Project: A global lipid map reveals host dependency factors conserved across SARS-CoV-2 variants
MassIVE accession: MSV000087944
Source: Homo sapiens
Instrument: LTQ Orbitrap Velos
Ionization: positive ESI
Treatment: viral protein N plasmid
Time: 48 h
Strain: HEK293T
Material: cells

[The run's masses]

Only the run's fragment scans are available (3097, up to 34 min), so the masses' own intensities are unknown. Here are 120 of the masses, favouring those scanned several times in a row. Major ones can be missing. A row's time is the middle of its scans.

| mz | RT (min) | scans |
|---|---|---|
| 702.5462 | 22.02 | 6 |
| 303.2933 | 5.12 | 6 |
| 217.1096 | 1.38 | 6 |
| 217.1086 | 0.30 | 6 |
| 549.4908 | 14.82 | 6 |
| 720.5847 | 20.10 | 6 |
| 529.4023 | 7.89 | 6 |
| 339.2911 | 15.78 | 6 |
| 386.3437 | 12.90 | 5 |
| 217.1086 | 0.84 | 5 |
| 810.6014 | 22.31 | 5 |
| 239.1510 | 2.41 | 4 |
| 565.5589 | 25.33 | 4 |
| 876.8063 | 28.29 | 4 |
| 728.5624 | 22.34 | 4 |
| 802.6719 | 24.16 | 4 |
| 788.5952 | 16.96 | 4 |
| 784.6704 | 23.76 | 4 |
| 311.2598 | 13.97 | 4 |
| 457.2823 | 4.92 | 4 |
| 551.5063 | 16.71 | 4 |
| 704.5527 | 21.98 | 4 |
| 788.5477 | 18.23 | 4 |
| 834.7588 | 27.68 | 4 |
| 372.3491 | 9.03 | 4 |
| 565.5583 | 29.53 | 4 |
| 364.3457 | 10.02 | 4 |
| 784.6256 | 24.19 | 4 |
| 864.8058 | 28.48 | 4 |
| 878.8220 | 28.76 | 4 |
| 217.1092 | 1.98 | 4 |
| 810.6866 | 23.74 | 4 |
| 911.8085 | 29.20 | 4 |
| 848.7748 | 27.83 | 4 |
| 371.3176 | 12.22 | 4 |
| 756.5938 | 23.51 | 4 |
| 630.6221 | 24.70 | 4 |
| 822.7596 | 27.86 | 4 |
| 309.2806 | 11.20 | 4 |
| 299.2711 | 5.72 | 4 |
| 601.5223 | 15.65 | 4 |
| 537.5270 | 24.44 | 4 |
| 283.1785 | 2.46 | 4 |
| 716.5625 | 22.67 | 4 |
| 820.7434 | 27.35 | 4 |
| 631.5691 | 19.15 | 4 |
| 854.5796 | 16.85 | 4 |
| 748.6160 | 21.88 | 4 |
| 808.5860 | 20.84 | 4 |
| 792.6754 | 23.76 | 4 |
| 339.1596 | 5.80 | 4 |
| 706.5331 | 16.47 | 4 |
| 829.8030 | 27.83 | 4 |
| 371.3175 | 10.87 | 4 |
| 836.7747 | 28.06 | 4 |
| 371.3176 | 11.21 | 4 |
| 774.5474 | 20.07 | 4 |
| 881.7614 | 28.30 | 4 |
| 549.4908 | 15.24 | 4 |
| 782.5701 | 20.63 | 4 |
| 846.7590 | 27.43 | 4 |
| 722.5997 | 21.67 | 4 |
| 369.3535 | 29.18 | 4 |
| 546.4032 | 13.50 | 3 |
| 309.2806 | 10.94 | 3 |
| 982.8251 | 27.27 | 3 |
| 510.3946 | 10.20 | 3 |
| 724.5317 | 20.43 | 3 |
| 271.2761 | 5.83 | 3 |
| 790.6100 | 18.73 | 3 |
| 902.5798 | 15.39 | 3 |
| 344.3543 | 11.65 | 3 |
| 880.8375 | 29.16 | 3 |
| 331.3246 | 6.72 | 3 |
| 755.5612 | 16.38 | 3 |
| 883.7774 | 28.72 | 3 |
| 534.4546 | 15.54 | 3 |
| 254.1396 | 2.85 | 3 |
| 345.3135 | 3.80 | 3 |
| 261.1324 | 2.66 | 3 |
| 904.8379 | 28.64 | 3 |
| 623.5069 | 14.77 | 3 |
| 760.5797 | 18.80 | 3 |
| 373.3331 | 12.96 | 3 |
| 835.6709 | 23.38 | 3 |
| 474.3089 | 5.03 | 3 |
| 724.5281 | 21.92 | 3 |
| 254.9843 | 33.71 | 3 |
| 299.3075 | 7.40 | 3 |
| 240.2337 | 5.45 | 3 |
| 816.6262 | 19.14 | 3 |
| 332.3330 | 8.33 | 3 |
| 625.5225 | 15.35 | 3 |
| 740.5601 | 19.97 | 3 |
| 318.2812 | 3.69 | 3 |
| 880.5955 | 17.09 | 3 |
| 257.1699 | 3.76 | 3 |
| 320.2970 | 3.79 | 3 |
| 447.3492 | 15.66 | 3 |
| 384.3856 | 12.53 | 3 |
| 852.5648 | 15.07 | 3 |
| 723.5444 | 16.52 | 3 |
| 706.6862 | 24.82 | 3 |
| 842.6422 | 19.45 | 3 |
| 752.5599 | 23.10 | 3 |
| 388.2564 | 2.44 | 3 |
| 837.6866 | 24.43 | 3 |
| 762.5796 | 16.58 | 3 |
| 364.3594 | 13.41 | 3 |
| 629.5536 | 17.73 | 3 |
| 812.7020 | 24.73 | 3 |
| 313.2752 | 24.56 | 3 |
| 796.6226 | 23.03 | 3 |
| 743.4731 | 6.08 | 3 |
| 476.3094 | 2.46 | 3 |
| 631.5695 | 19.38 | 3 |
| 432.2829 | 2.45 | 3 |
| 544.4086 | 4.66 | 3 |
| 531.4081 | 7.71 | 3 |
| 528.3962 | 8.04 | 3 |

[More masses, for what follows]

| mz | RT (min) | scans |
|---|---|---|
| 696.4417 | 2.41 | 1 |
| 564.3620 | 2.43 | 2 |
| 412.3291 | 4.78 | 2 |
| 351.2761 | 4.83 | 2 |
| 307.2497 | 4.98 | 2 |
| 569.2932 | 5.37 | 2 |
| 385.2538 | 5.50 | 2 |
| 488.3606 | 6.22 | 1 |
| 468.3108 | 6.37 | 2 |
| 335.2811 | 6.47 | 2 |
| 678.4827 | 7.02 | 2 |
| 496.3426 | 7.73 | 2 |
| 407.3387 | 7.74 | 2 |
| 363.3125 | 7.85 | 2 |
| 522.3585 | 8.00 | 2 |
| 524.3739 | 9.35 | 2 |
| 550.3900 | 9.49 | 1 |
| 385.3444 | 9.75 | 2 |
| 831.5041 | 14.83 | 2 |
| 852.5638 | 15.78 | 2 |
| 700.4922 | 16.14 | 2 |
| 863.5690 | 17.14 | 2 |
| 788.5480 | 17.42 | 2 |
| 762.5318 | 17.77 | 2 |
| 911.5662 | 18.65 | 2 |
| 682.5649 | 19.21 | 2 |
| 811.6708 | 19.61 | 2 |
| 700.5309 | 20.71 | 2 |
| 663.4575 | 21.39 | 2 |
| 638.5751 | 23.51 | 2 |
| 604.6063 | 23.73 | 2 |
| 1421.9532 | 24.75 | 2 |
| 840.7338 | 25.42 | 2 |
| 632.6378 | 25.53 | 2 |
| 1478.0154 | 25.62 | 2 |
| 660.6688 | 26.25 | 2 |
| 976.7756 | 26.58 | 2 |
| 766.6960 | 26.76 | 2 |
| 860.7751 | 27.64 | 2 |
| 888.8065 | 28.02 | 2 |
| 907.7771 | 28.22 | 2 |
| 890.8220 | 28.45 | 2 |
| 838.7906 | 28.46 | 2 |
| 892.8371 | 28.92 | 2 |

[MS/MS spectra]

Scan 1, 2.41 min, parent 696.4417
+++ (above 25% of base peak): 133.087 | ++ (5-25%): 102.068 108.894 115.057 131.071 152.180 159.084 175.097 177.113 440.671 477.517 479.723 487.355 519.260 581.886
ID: Likely HO-PEG15-OH, OCCOCCOCCOCCOCCOCCOCCOCCOCCOCCOCCOCCOCCOCCOCCO (C30H62O16, [M+NH4]+). A better scan would help confirm this. (p = 0.72).
Annotated peaks:
- 131.071: C6H11O3+
- 133.087: C6H13O3+ (piece *CCOCCOCCO)
- 175.097: C8H15O4+
- 177.113: C8H17O4+ (piece *CCOCCOCCOCCO)
Possible structures for C30H62O16 [M+NH4]+ (probability):
- HO-PEG15-OH, OCCOCCOCCOCCOCCOCCOCCOCCOCCOCCOCCOCCOCCOCCOCCO 0.72
- something else 0.28

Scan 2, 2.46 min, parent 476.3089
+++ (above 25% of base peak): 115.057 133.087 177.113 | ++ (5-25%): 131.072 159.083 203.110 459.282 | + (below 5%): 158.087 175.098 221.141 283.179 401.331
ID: [M+NH4]+ of C20H42O11: decaethylene glycol, OCCOCCOCCOCCOCCOCCOCCOCCOCCOCCO. (p = 0.91). Likely class: Organooxygen compounds.
Annotated peaks:
- 131.072: C6H11O3+
- 133.087: C6H13O3+ (piece *CCOCCOCCO)
- 177.113: C8H17O4+ (piece *CCOCCOCCOCCO)
- 459.282: C20H43O11+
Possible structures for C20H42O11 [M+NH4]+ (probability):
- decaethylene glycol, OCCOCCOCCOCCOCCOCCOCCOCCOCCOCCO 0.91
- something else 0.09

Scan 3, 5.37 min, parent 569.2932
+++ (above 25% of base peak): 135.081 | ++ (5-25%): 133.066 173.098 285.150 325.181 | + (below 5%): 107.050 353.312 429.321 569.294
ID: Tentatively CC(C)(c1ccc(O)cc1)c1ccc(OCC(O)COc2ccc(C(C)(C)c3ccc(OCC4CO4)cc3)cc2)cc1 or a related isomer (C36H40O6, [M+H]+). (p = 0.51). Likely class: Benzene and substituted derivatives.
Annotated peaks:
- 133.066: C9H9O+
- 135.081: C9H11O+
- 173.098: C12H13O+
- 285.150: C18H21O3+
- 325.181: C21H25O3+
- 569.294: C36H41O6+ precursor

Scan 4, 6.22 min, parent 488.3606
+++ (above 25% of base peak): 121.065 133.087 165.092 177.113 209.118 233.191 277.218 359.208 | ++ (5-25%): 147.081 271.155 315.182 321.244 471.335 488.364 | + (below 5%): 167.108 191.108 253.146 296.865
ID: Likely CC(C)(C)CC(C)(C)c1ccc(OCCOCCOCCOCCOCCOCCO)cc1 (C26H46O7, [M+NH4]+). (p = 0.73). Likely class: Benzene and substituted derivatives.
Annotated peaks:
- 121.065: C8H9O+
- 147.081: C10H11O+
- 165.092: C10H13O2+
- 209.118: C12H17O3+
- 233.191: C16H25O+ (piece *CCOc1ccc(C(C)(C)CC(C)(C)C)cc1)
- 271.155: C14H23O5+
- 315.182: C16H27O6+
- 359.208: C18H31O7+ (piece *c1ccc(OCCOCCOCCOCCOCCOCCO)cc1)
- 471.335: C26H47O7+
- 488.364: C26H50NO7+ precursor
Possible structures for C26H46O7 [M+NH4]+ (probability):
- CC(C)(C)CC(C)(C)c1ccc(OCCOCCOCCOCCOCCOCCO)cc1 0.73
- something else 0.27

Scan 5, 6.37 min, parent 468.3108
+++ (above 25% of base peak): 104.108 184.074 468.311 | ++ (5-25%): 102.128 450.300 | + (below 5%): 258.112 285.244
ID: LPC 14:0, C22H46NO7P, [M+H]+; lysophosphatidylcholine by its class-specific fragments. Branching and the place of the chain on the backbone are not determined.
Annotated peaks:
- 102.128: C6H16N+
- 104.108: C5H14NO+
- 184.074: C5H15NO4P+
- 450.300: C22H45NO6P+
- 468.311: C22H47NO7P+ precursor

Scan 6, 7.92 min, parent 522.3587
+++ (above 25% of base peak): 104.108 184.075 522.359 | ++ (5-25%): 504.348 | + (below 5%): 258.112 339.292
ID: Fragments are those of a lysophosphatidylcholine. Mass fits LPC 18:1, C26H52NO7P, as [M+H]+.
Annotated peaks:
- 104.108: C5H14NO+
- 184.075: C5H15NO4P+
- 504.348: C26H51NO6P+
- 522.359: C26H53NO7P+ precursor

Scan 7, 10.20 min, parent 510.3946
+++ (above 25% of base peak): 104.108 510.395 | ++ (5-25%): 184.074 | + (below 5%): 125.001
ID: Probably LPC O-18:0, C26H56NO6P, as [M+H]+. (p = 0.75).
Annotated peaks:
- 104.108: C5H14NO+
- 184.074: C5H15NO4P+
- 510.395: C26H57NO6P+ precursor

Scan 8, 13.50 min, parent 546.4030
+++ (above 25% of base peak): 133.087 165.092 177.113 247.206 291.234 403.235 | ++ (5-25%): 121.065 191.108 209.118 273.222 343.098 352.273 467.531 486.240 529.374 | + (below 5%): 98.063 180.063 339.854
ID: Tentatively CCCCCCCCCc1ccc(OCCOCCOCCOCCOCCOCCOCCO)cc1 or a related isomer (C29H52O8, [M+NH4]+). (p = 0.51).
Annotated peaks:
- 121.065: C8H9O+
- 165.092: C10H13O2+
- 191.108: C12H15O2+
- 209.118: C12H17O3+
- 247.206: C17H27O+
- 273.222: C19H29O+
- 291.234: C19H31O2+
- 403.235: C20H35O8+
Possible structures for C29H52O8 [M+NH4]+ (probability):
- CCCCCCCCCc1ccc(OCCOCCOCCOCCOCCOCCOCCO)cc1 0.21
- CCCCCCC(C)(C)c1ccc(OCCOCCOCCOCCOCCOCCOCCO)cc1 0.17
- something else 0.62

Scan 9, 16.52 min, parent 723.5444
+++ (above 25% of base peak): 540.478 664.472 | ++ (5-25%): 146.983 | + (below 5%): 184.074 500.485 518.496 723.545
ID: Lipid SM 34:2;O2 (C39H77N2O6P, [M+Na]+); chains and positions are not fixed. (p = 0.98).
Annotated peaks:
- 146.983: C2H5NaO4P+
- 540.478: C34H63NNaO2+
- 664.472: C36H68NNaO6P+
- 723.545: C39H77N2NaO6P+ precursor

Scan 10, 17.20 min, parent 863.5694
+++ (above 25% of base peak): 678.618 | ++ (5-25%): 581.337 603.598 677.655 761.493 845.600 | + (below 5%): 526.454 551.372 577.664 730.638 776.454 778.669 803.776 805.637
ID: Probably PI 36:2, C45H83O13P, as [M+H]+. This ion alone may not settle the call. (p = 0.75)

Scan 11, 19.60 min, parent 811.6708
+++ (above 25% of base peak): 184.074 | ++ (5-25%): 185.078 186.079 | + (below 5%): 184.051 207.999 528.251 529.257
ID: Lipid: SM 42:3;O2 (C47H91N2O6P, [M+H]+).
Annotated peaks:
- 184.074: C5H15NO4P+

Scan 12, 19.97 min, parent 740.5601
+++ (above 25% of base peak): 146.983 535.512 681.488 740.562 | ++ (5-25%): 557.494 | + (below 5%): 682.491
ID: Tentatively the lipid PC O-32:1 (C40H80NO7P, [M+Na]+). (p = 0.55).
Annotated peaks:
- 146.983: C2H5NaO4P+
- 535.512: C35H67O3+
- 681.488: C37H71NaO7P+
- 740.562: C40H80NNaO7P+ precursor

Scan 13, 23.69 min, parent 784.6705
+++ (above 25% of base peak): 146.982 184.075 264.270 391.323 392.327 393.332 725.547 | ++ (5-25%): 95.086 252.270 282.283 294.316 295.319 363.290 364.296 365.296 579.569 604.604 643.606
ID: [M+H]+ of HexCer 18:1;O2/22:0, C46H89NO8 (rule-based lipid annotation). Double-bond positions are not determined.
Annotated peaks:
- 95.086: C7H11+
- 252.270: C17H34N+
- 264.270: C18H34N+
- 391.323: C25H43O3+
- 604.604: C40H78NO2+
- 643.606: C43H79O3+

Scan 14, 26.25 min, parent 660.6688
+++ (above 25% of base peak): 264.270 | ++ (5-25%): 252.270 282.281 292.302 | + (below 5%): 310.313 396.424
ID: Lipid: Cer 18:1;O2/26:0 (C44H87NO3, [M+H-H2O]+).
Annotated peaks:
- 252.270: C17H34N+
- 264.270: C18H34N+
- 282.281: C18H36NO+
- 292.302: C20H38N+

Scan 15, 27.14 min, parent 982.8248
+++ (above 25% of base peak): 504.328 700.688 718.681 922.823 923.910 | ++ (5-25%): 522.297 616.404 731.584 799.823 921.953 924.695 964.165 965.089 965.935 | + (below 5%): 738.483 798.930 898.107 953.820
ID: Tentatively the lipid PC 50:2 (C58H112NO8P, [M+H]+). This ion alone may not settle the call. (p = 0.88)

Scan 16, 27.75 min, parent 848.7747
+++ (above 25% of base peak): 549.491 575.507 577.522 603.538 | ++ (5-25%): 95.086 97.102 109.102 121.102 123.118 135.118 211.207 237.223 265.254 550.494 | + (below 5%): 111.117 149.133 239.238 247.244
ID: Level 3: TG 50:2 | C53H98O6 | [M+NH4]+. Sum composition; the individual chains are not resolved.
Annotated peaks:
- 95.086: C7H11+
- 97.102: C7H13+
- 109.102: C8H13+
- 111.117: C8H15+
- 121.102: C9H13+
- 123.118: C9H15+
- 135.118: C10H15+
- 149.133: C11H17+
- 211.207: C14H27O+
- 237.223: C16H29O+
- 239.238: C16H31O+
- 247.244: C18H31+
- 265.254: C18H33O+
- 549.491: C35H65O4+
- 575.507: C37H67O4+
- 577.522: C37H69O4+
- 603.538: C39H71O4+

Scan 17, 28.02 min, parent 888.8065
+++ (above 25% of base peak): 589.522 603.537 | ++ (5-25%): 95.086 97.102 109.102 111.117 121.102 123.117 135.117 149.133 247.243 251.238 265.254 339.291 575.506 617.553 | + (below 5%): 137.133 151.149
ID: Level 3: TG 53:3 | C56H102O6 | [M+NH4]+.
Annotated peaks:
- 95.086: C7H11+
- 97.102: C7H13+
- 109.102: C8H13+
- 111.117: C8H15+
- 121.102: C9H13+
- 123.117: C9H15+
- 135.117: C10H15+
- 149.133: C11H17+
- 247.243: C18H31+
- 251.238: C17H31O+
- 265.254: C18H33O+
- 339.291: C21H39O3+
- 575.506: C37H67O4+
- 589.522: C38H69O4+
- 603.537: C39H71O4+
- 617.553: C40H73O4+

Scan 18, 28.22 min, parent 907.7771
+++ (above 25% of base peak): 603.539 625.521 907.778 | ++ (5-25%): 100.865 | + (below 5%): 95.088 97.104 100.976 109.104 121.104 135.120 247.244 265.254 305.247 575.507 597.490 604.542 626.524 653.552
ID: Level 3: C57H104O6 | [M+Na]+ | TG 54:3 or isomer. Belongs to triacylglycerol.
Annotated peaks:
- 247.244: C18H31+
- 265.254: C18H33O+
- 305.247: C18H34NaO2+
- 603.539: C39H71O4+
- 907.778: C57H104NaO6+ precursor

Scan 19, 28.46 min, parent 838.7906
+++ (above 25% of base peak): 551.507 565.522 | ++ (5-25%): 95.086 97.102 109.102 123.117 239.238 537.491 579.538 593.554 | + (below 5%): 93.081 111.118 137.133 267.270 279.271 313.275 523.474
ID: Level 3: TG 49:0 | C52H100O6 | [M+NH4]+.
Annotated peaks:
- 95.086: C7H11+
- 97.102: C7H13+
- 109.102: C8H13+
- 123.117: C9H15+
- 137.133: C10H17+
- 239.238: C16H31O+
- 537.491: C34H65O4+
- 551.507: C35H67O4+
- 565.522: C36H69O4+
- 579.538: C37H71O4+
- 593.554: C38H73O4+

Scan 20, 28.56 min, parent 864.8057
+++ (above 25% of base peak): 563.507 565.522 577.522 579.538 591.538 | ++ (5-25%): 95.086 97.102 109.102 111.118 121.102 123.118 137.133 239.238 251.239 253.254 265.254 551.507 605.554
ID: triacylglycerol; TG 51:1; C54H102O6; [M+NH4]+.
Annotated peaks:
- 95.086: C7H11+
- 97.102: C7H13+
- 109.102: C8H13+
- 111.118: C8H15+
- 121.102: C9H13+
- 123.118: C9H15+
- 137.133: C10H17+
- 239.238: C16H31O+
- 251.239: C17H31O+
- 253.254: C17H33O+
- 265.254: C18H33O+
- 551.507: C35H67O4+
- 563.507: C36H67O4+
- 565.522: C36H69O4+
- 577.522: C37H69O4+
- 579.538: C37H71O4+
- 591.538: C38H71O4+
- 605.554: C39H73O4+

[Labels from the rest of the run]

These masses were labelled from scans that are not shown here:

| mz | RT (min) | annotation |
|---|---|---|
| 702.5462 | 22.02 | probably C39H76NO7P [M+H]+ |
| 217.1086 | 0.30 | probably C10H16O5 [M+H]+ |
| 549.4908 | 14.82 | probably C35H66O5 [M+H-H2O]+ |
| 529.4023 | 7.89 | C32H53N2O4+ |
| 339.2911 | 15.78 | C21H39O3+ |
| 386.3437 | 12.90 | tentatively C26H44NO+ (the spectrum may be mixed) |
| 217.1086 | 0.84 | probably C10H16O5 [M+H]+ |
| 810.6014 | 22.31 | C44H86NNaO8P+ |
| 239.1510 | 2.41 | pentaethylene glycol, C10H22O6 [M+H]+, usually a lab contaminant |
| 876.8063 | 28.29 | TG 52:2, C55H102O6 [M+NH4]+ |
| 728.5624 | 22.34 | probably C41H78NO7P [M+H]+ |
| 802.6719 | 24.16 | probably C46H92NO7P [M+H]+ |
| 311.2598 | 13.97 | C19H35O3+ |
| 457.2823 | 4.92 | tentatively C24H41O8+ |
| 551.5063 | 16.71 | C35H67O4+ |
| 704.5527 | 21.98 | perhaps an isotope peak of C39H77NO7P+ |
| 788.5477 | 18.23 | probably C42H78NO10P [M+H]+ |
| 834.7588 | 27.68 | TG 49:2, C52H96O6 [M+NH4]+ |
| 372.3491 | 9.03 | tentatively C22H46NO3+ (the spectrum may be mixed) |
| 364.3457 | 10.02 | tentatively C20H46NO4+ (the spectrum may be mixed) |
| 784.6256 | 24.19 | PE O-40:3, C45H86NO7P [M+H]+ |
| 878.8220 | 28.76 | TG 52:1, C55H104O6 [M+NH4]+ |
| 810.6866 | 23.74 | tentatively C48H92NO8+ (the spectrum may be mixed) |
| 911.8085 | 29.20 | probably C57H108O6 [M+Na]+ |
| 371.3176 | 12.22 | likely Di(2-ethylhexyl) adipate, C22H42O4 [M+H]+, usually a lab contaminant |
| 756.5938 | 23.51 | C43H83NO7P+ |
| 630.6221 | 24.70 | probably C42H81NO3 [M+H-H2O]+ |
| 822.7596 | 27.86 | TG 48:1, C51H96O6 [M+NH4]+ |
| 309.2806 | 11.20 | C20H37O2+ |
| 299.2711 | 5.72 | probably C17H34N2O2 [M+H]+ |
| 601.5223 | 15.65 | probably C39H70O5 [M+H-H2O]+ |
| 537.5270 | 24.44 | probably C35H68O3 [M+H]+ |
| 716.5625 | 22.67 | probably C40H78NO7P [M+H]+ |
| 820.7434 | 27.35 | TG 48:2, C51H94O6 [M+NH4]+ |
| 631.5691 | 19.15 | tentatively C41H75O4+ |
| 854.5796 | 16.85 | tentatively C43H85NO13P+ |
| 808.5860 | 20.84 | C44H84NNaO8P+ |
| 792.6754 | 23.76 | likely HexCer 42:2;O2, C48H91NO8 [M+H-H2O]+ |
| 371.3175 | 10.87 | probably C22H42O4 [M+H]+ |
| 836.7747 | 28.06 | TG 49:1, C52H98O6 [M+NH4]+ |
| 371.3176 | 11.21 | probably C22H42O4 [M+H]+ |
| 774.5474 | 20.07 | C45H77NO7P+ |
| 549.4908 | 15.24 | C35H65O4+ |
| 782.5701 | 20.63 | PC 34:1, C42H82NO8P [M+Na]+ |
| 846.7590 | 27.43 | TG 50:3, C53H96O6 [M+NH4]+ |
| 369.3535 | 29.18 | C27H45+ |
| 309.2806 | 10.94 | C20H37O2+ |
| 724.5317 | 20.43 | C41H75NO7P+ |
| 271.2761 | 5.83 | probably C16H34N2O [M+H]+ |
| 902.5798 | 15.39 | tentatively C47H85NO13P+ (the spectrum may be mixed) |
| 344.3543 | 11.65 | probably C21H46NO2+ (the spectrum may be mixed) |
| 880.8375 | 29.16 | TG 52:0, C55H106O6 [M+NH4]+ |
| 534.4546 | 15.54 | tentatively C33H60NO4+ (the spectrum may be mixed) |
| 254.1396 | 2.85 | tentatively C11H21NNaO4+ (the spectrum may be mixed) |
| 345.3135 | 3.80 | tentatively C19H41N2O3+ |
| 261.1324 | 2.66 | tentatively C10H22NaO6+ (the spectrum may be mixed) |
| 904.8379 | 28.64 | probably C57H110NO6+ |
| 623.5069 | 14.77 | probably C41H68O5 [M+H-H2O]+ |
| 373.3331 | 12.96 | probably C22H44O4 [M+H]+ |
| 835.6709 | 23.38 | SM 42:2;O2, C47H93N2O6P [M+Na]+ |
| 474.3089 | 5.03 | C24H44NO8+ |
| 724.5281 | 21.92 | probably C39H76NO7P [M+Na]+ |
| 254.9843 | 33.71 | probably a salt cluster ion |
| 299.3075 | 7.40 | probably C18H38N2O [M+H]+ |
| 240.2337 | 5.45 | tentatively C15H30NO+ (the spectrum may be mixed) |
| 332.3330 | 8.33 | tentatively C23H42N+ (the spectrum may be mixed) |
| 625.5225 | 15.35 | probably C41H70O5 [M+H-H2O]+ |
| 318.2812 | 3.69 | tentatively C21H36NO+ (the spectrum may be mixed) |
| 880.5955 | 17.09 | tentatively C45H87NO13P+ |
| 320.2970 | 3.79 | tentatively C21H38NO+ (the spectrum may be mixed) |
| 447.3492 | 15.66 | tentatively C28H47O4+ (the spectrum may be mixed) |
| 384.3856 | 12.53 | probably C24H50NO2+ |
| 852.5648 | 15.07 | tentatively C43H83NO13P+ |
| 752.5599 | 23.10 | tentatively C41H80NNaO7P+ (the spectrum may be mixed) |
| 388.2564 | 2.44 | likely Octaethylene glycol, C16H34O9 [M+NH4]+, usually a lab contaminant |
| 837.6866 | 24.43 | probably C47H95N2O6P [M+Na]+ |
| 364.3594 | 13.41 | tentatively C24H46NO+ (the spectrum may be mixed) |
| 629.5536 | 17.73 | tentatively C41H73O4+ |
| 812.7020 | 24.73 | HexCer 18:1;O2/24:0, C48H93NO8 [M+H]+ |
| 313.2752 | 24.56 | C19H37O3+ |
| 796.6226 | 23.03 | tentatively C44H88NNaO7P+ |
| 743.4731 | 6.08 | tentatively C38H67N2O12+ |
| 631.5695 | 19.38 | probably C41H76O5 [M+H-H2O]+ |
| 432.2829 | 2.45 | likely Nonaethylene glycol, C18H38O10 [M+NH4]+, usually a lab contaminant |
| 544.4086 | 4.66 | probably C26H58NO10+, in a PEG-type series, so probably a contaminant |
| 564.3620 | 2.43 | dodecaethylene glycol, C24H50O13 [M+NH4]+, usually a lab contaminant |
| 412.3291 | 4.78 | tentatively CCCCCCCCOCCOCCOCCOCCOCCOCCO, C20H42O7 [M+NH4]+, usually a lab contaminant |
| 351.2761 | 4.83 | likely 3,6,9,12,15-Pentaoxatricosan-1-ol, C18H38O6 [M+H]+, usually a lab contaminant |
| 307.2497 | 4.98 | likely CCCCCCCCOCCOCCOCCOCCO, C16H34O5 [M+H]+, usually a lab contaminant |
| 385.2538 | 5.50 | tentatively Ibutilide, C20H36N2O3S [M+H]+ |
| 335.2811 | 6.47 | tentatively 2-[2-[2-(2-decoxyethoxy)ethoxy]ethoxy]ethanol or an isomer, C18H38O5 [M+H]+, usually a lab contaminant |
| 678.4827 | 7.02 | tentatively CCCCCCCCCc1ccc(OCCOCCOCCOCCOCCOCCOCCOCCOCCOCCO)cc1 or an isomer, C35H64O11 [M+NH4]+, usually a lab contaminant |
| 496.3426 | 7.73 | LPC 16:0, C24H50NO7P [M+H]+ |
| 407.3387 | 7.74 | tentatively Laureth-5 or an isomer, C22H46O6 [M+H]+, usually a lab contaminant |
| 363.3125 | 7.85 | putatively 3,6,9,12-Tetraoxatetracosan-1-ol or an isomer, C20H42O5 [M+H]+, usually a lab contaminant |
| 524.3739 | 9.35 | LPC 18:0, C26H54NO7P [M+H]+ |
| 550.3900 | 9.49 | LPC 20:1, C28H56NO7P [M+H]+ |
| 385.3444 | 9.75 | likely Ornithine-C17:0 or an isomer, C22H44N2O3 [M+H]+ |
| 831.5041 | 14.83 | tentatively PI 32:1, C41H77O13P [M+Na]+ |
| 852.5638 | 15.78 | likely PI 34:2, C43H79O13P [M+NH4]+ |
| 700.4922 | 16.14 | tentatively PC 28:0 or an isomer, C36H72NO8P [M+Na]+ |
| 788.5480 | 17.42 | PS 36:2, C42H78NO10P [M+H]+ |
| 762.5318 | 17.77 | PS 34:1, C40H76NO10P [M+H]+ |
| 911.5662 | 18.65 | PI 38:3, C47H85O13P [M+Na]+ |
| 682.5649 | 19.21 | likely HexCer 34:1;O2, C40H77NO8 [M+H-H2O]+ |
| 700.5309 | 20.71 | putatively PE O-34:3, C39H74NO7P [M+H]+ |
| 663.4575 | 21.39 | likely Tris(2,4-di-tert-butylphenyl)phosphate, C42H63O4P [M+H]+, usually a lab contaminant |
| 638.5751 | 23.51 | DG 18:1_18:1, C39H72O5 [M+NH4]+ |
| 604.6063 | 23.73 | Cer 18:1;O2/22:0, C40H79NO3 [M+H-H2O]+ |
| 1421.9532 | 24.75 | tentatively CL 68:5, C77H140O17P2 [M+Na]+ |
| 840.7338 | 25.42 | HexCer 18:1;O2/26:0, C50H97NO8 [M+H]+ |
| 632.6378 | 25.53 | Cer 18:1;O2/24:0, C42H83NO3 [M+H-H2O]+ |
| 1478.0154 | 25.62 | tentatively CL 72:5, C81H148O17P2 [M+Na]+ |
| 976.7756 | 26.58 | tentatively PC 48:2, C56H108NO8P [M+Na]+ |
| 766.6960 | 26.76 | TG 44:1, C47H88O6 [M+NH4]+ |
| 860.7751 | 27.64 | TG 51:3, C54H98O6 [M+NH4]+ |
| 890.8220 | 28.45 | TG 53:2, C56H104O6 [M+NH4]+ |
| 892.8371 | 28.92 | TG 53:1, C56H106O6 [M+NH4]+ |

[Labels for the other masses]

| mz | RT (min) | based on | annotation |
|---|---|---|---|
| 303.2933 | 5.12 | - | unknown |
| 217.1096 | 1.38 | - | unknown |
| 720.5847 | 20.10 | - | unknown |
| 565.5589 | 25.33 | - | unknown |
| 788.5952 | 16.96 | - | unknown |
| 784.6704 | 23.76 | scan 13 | HexCer 18:1;O2/22:0, C46H89NO8 [M+H]+ |
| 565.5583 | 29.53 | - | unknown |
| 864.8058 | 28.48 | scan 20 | TG 51:1, C54H102O6 [M+NH4]+ |
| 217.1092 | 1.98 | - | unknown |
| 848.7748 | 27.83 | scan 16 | TG 50:2, C53H98O6 [M+NH4]+ |
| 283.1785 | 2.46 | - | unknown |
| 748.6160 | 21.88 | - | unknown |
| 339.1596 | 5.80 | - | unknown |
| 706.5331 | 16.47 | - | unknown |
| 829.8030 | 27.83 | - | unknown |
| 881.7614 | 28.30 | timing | probably [M+Na]+ of the molecule that gives 876.8063 (TG 52:2) |
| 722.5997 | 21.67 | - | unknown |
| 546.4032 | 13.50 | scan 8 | tentatively CCCCCCCCCc1ccc(OCCOCCOCCOCCOCCOCCOCCO)cc1 or an isomer, C29H52O8 [M+NH4]+, usually a lab contaminant |
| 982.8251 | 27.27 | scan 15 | tentatively PC 50:2, C58H112NO8P [M+H]+ |
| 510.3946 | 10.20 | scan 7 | likely LPC O-18:0, C26H56NO6P [M+H]+ |
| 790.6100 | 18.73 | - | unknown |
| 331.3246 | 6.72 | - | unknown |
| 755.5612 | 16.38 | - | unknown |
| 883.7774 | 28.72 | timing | probably [M+Na]+ of the molecule that gives 878.8220 (TG 52:1) |
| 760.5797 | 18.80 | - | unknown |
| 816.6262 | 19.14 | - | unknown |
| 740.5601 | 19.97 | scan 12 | tentatively PC O-32:1, C40H80NO7P [M+Na]+ |
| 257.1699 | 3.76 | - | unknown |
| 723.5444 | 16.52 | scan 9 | SM 34:2;O2, C39H77N2O6P [M+Na]+ |
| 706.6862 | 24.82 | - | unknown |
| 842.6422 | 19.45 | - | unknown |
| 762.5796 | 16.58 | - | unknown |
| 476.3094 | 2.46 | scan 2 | decaethylene glycol, C20H42O11 [M+NH4]+, usually a lab contaminant |
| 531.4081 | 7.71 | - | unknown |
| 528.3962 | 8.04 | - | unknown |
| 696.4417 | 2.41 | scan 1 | likely HO-PEG15-OH, C30H62O16 [M+NH4]+, usually a lab contaminant |
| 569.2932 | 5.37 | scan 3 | tentatively CC(C)(c1ccc(O)cc1)c1ccc(OCC(O)COc2ccc(C(C)(C)c3ccc(OCC4CO4)cc3)cc2)cc1 or an isomer, C36H40O6 [M+H]+, usually a lab contaminant |
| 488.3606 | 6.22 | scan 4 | likely CC(C)(C)CC(C)(C)c1ccc(OCCOCCOCCOCCOCCOCCO)cc1, C26H46O7 [M+NH4]+, usually a lab contaminant |
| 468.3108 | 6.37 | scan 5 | LPC 14:0, C22H46NO7P [M+H]+ |
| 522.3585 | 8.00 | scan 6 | LPC 18:1, C26H52NO7P [M+H]+ |
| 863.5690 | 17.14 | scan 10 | likely PI 36:2, C45H83O13P [M+H]+ |
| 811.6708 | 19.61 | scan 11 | SM 42:3;O2, C47H91N2O6P [M+H]+ |
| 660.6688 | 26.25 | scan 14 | Cer 18:1;O2/26:0, C44H87NO3 [M+H-H2O]+ |
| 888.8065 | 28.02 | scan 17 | TG 53:3, C56H102O6 [M+NH4]+ |
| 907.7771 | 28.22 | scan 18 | tentatively TG 54:3 or an isomer, C57H104O6 [M+Na]+ |
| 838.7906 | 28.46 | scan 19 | TG 49:0, C52H100O6 [M+NH4]+ |

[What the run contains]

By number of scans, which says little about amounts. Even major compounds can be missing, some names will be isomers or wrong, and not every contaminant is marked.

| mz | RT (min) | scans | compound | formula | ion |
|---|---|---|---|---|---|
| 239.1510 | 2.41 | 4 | pentaethylene glycol, usually a lab contaminant | C10H22O6 | [M+H]+ |
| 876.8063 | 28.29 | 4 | TG 52:2 | C55H102O6 | [M+NH4]+ |
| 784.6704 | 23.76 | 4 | HexCer 18:1;O2/22:0 | C46H89NO8 | [M+H]+ |
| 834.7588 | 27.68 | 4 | TG 49:2 | C52H96O6 | [M+NH4]+ |
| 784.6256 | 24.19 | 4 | PE O-40:3 | C45H86NO7P | [M+H]+ |
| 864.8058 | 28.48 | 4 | TG 51:1 | C54H102O6 | [M+NH4]+ |
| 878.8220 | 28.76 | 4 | TG 52:1 | C55H104O6 | [M+NH4]+ |
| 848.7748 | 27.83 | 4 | TG 50:2 | C53H98O6 | [M+NH4]+ |
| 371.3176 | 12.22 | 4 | likely Di(2-ethylhexyl) adipate, usually a lab contaminant | C22H42O4 | [M+H]+ |
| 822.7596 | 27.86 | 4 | TG 48:1 | C51H96O6 | [M+NH4]+ |
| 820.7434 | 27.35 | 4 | TG 48:2 | C51H94O6 | [M+NH4]+ |
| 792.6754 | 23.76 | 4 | likely HexCer 42:2;O2 | C48H91NO8 | [M+H-H2O]+ |
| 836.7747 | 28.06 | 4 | TG 49:1 | C52H98O6 | [M+NH4]+ |
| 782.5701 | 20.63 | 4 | PC 34:1 | C42H82NO8P | [M+Na]+ |
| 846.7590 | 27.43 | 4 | TG 50:3 | C53H96O6 | [M+NH4]+ |
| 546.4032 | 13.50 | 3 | tentatively CCCCCCCCCc1ccc(OCCOCCOCCOCCOCCOCCOCCO)cc1 or an isomer, usually a lab contaminant | C29H52O8 | [M+NH4]+ |
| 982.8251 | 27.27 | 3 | tentatively PC 50:2 | C58H112NO8P | [M+H]+ |
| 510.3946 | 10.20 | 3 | likely LPC O-18:0 | C26H56NO6P | [M+H]+ |
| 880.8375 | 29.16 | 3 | TG 52:0 | C55H106O6 | [M+NH4]+ |
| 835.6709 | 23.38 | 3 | SM 42:2;O2 | C47H93N2O6P | [M+Na]+ |
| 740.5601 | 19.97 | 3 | tentatively PC O-32:1 | C40H80NO7P | [M+Na]+ |
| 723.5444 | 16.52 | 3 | SM 34:2;O2 | C39H77N2O6P | [M+Na]+ |
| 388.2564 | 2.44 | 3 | likely Octaethylene glycol, usually a lab contaminant | C16H34O9 | [M+NH4]+ |
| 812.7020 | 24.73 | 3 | HexCer 18:1;O2/24:0 | C48H93NO8 | [M+H]+ |
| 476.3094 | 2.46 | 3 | decaethylene glycol, usually a lab contaminant | C20H42O11 | [M+NH4]+ |
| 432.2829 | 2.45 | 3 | likely Nonaethylene glycol, usually a lab contaminant | C18H38O10 | [M+NH4]+ |
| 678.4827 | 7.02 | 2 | tentatively CCCCCCCCCc1ccc(OCCOCCOCCOCCOCCOCCOCCOCCOCCOCCO)cc1 or an isomer, usually a lab contaminant | C35H64O11 | [M+NH4]+ |
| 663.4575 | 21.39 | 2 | likely Tris(2,4-di-tert-butylphenyl)phosphate, usually a lab contaminant | C42H63O4P | [M+H]+ |
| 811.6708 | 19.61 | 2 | SM 42:3;O2 | C47H91N2O6P | [M+H]+ |
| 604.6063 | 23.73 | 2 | Cer 18:1;O2/22:0 | C40H79NO3 | [M+H-H2O]+ |
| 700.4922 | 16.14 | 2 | tentatively PC 28:0 or an isomer | C36H72NO8P | [M+Na]+ |
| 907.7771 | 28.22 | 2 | tentatively TG 54:3 or an isomer | C57H104O6 | [M+Na]+ |
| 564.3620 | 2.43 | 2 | dodecaethylene glycol, usually a lab contaminant | C24H50O13 | [M+NH4]+ |
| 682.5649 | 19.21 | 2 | likely HexCer 34:1;O2 | C40H77NO8 | [M+H-H2O]+ |
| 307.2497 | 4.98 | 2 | likely CCCCCCCCOCCOCCOCCOCCO, usually a lab contaminant | C16H34O5 | [M+H]+ |
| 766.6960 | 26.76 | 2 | TG 44:1 | C47H88O6 | [M+NH4]+ |
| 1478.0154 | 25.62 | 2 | tentatively CL 72:5 | C81H148O17P2 | [M+Na]+ |
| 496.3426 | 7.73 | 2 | LPC 16:0 | C24H50NO7P | [M+H]+ |
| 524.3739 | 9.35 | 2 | LPC 18:0 | C26H54NO7P | [M+H]+ |
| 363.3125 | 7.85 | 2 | putatively 3,6,9,12-Tetraoxatetracosan-1-ol or an isomer, usually a lab contaminant | C20H42O5 | [M+H]+ |
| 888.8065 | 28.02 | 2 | TG 53:3 | C56H102O6 | [M+NH4]+ |
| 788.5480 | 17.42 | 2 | PS 36:2 | C42H78NO10P | [M+H]+ |
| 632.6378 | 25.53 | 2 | Cer 18:1;O2/24:0 | C42H83NO3 | [M+H-H2O]+ |
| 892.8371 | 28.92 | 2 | TG 53:1 | C56H106O6 | [M+NH4]+ |
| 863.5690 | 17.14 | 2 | likely PI 36:2 | C45H83O13P | [M+H]+ |
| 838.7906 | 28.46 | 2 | TG 49:0 | C52H100O6 | [M+NH4]+ |
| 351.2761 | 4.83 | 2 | likely 3,6,9,12,15-Pentaoxatricosan-1-ol, usually a lab contaminant | C18H38O6 | [M+H]+ |
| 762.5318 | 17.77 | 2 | PS 34:1 | C40H76NO10P | [M+H]+ |
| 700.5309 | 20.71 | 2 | putatively PE O-34:3 | C39H74NO7P | [M+H]+ |
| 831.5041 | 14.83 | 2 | tentatively PI 32:1 | C41H77O13P | [M+Na]+ |
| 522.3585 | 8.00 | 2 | LPC 18:1 | C26H52NO7P | [M+H]+ |
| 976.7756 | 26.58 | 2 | tentatively PC 48:2 | C56H108NO8P | [M+Na]+ |
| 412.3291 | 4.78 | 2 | tentatively CCCCCCCCOCCOCCOCCOCCOCCOCCO, usually a lab contaminant | C20H42O7 | [M+NH4]+ |
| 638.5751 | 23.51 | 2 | DG 18:1_18:1 | C39H72O5 | [M+NH4]+ |
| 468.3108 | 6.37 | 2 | LPC 14:0 | C22H46NO7P | [M+H]+ |
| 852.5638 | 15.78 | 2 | likely PI 34:2 | C43H79O13P | [M+NH4]+ |
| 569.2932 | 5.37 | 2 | tentatively CC(C)(c1ccc(O)cc1)c1ccc(OCC(O)COc2ccc(C(C)(C)c3ccc(OCC4CO4)cc3)cc2)cc1 or an isomer, usually a lab contaminant | C36H40O6 | [M+H]+ |
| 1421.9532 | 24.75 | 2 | tentatively CL 68:5 | C77H140O17P2 | [M+Na]+ |
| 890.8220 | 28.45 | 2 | TG 53:2 | C56H104O6 | [M+NH4]+ |
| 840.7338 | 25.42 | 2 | HexCer 18:1;O2/26:0 | C50H97NO8 | [M+H]+ |
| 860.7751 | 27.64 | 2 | TG 51:3 | C54H98O6 | [M+NH4]+ |
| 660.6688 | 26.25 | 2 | Cer 18:1;O2/26:0 | C44H87NO3 | [M+H-H2O]+ |
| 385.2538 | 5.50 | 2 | tentatively Ibutilide | C20H36N2O3S | [M+H]+ |
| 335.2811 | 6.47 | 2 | tentatively 2-[2-[2-(2-decoxyethoxy)ethoxy]ethoxy]ethanol or an isomer, usually a lab contaminant | C18H38O5 | [M+H]+ |
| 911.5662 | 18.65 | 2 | PI 38:3 | C47H85O13P | [M+Na]+ |
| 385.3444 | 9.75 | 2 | likely Ornithine-C17:0 or an isomer | C22H44N2O3 | [M+H]+ |
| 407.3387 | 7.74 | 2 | tentatively Laureth-5 or an isomer, usually a lab contaminant | C22H46O6 | [M+H]+ |
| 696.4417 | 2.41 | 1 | likely HO-PEG15-OH, usually a lab contaminant | C30H62O16 | [M+NH4]+ |
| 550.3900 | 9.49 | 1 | LPC 20:1 | C28H56NO7P | [M+H]+ |
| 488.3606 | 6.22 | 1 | likely CC(C)(C)CC(C)(C)c1ccc(OCCOCCOCCOCCOCCOCCO)cc1, usually a lab contaminant | C26H46O7 | [M+NH4]+ |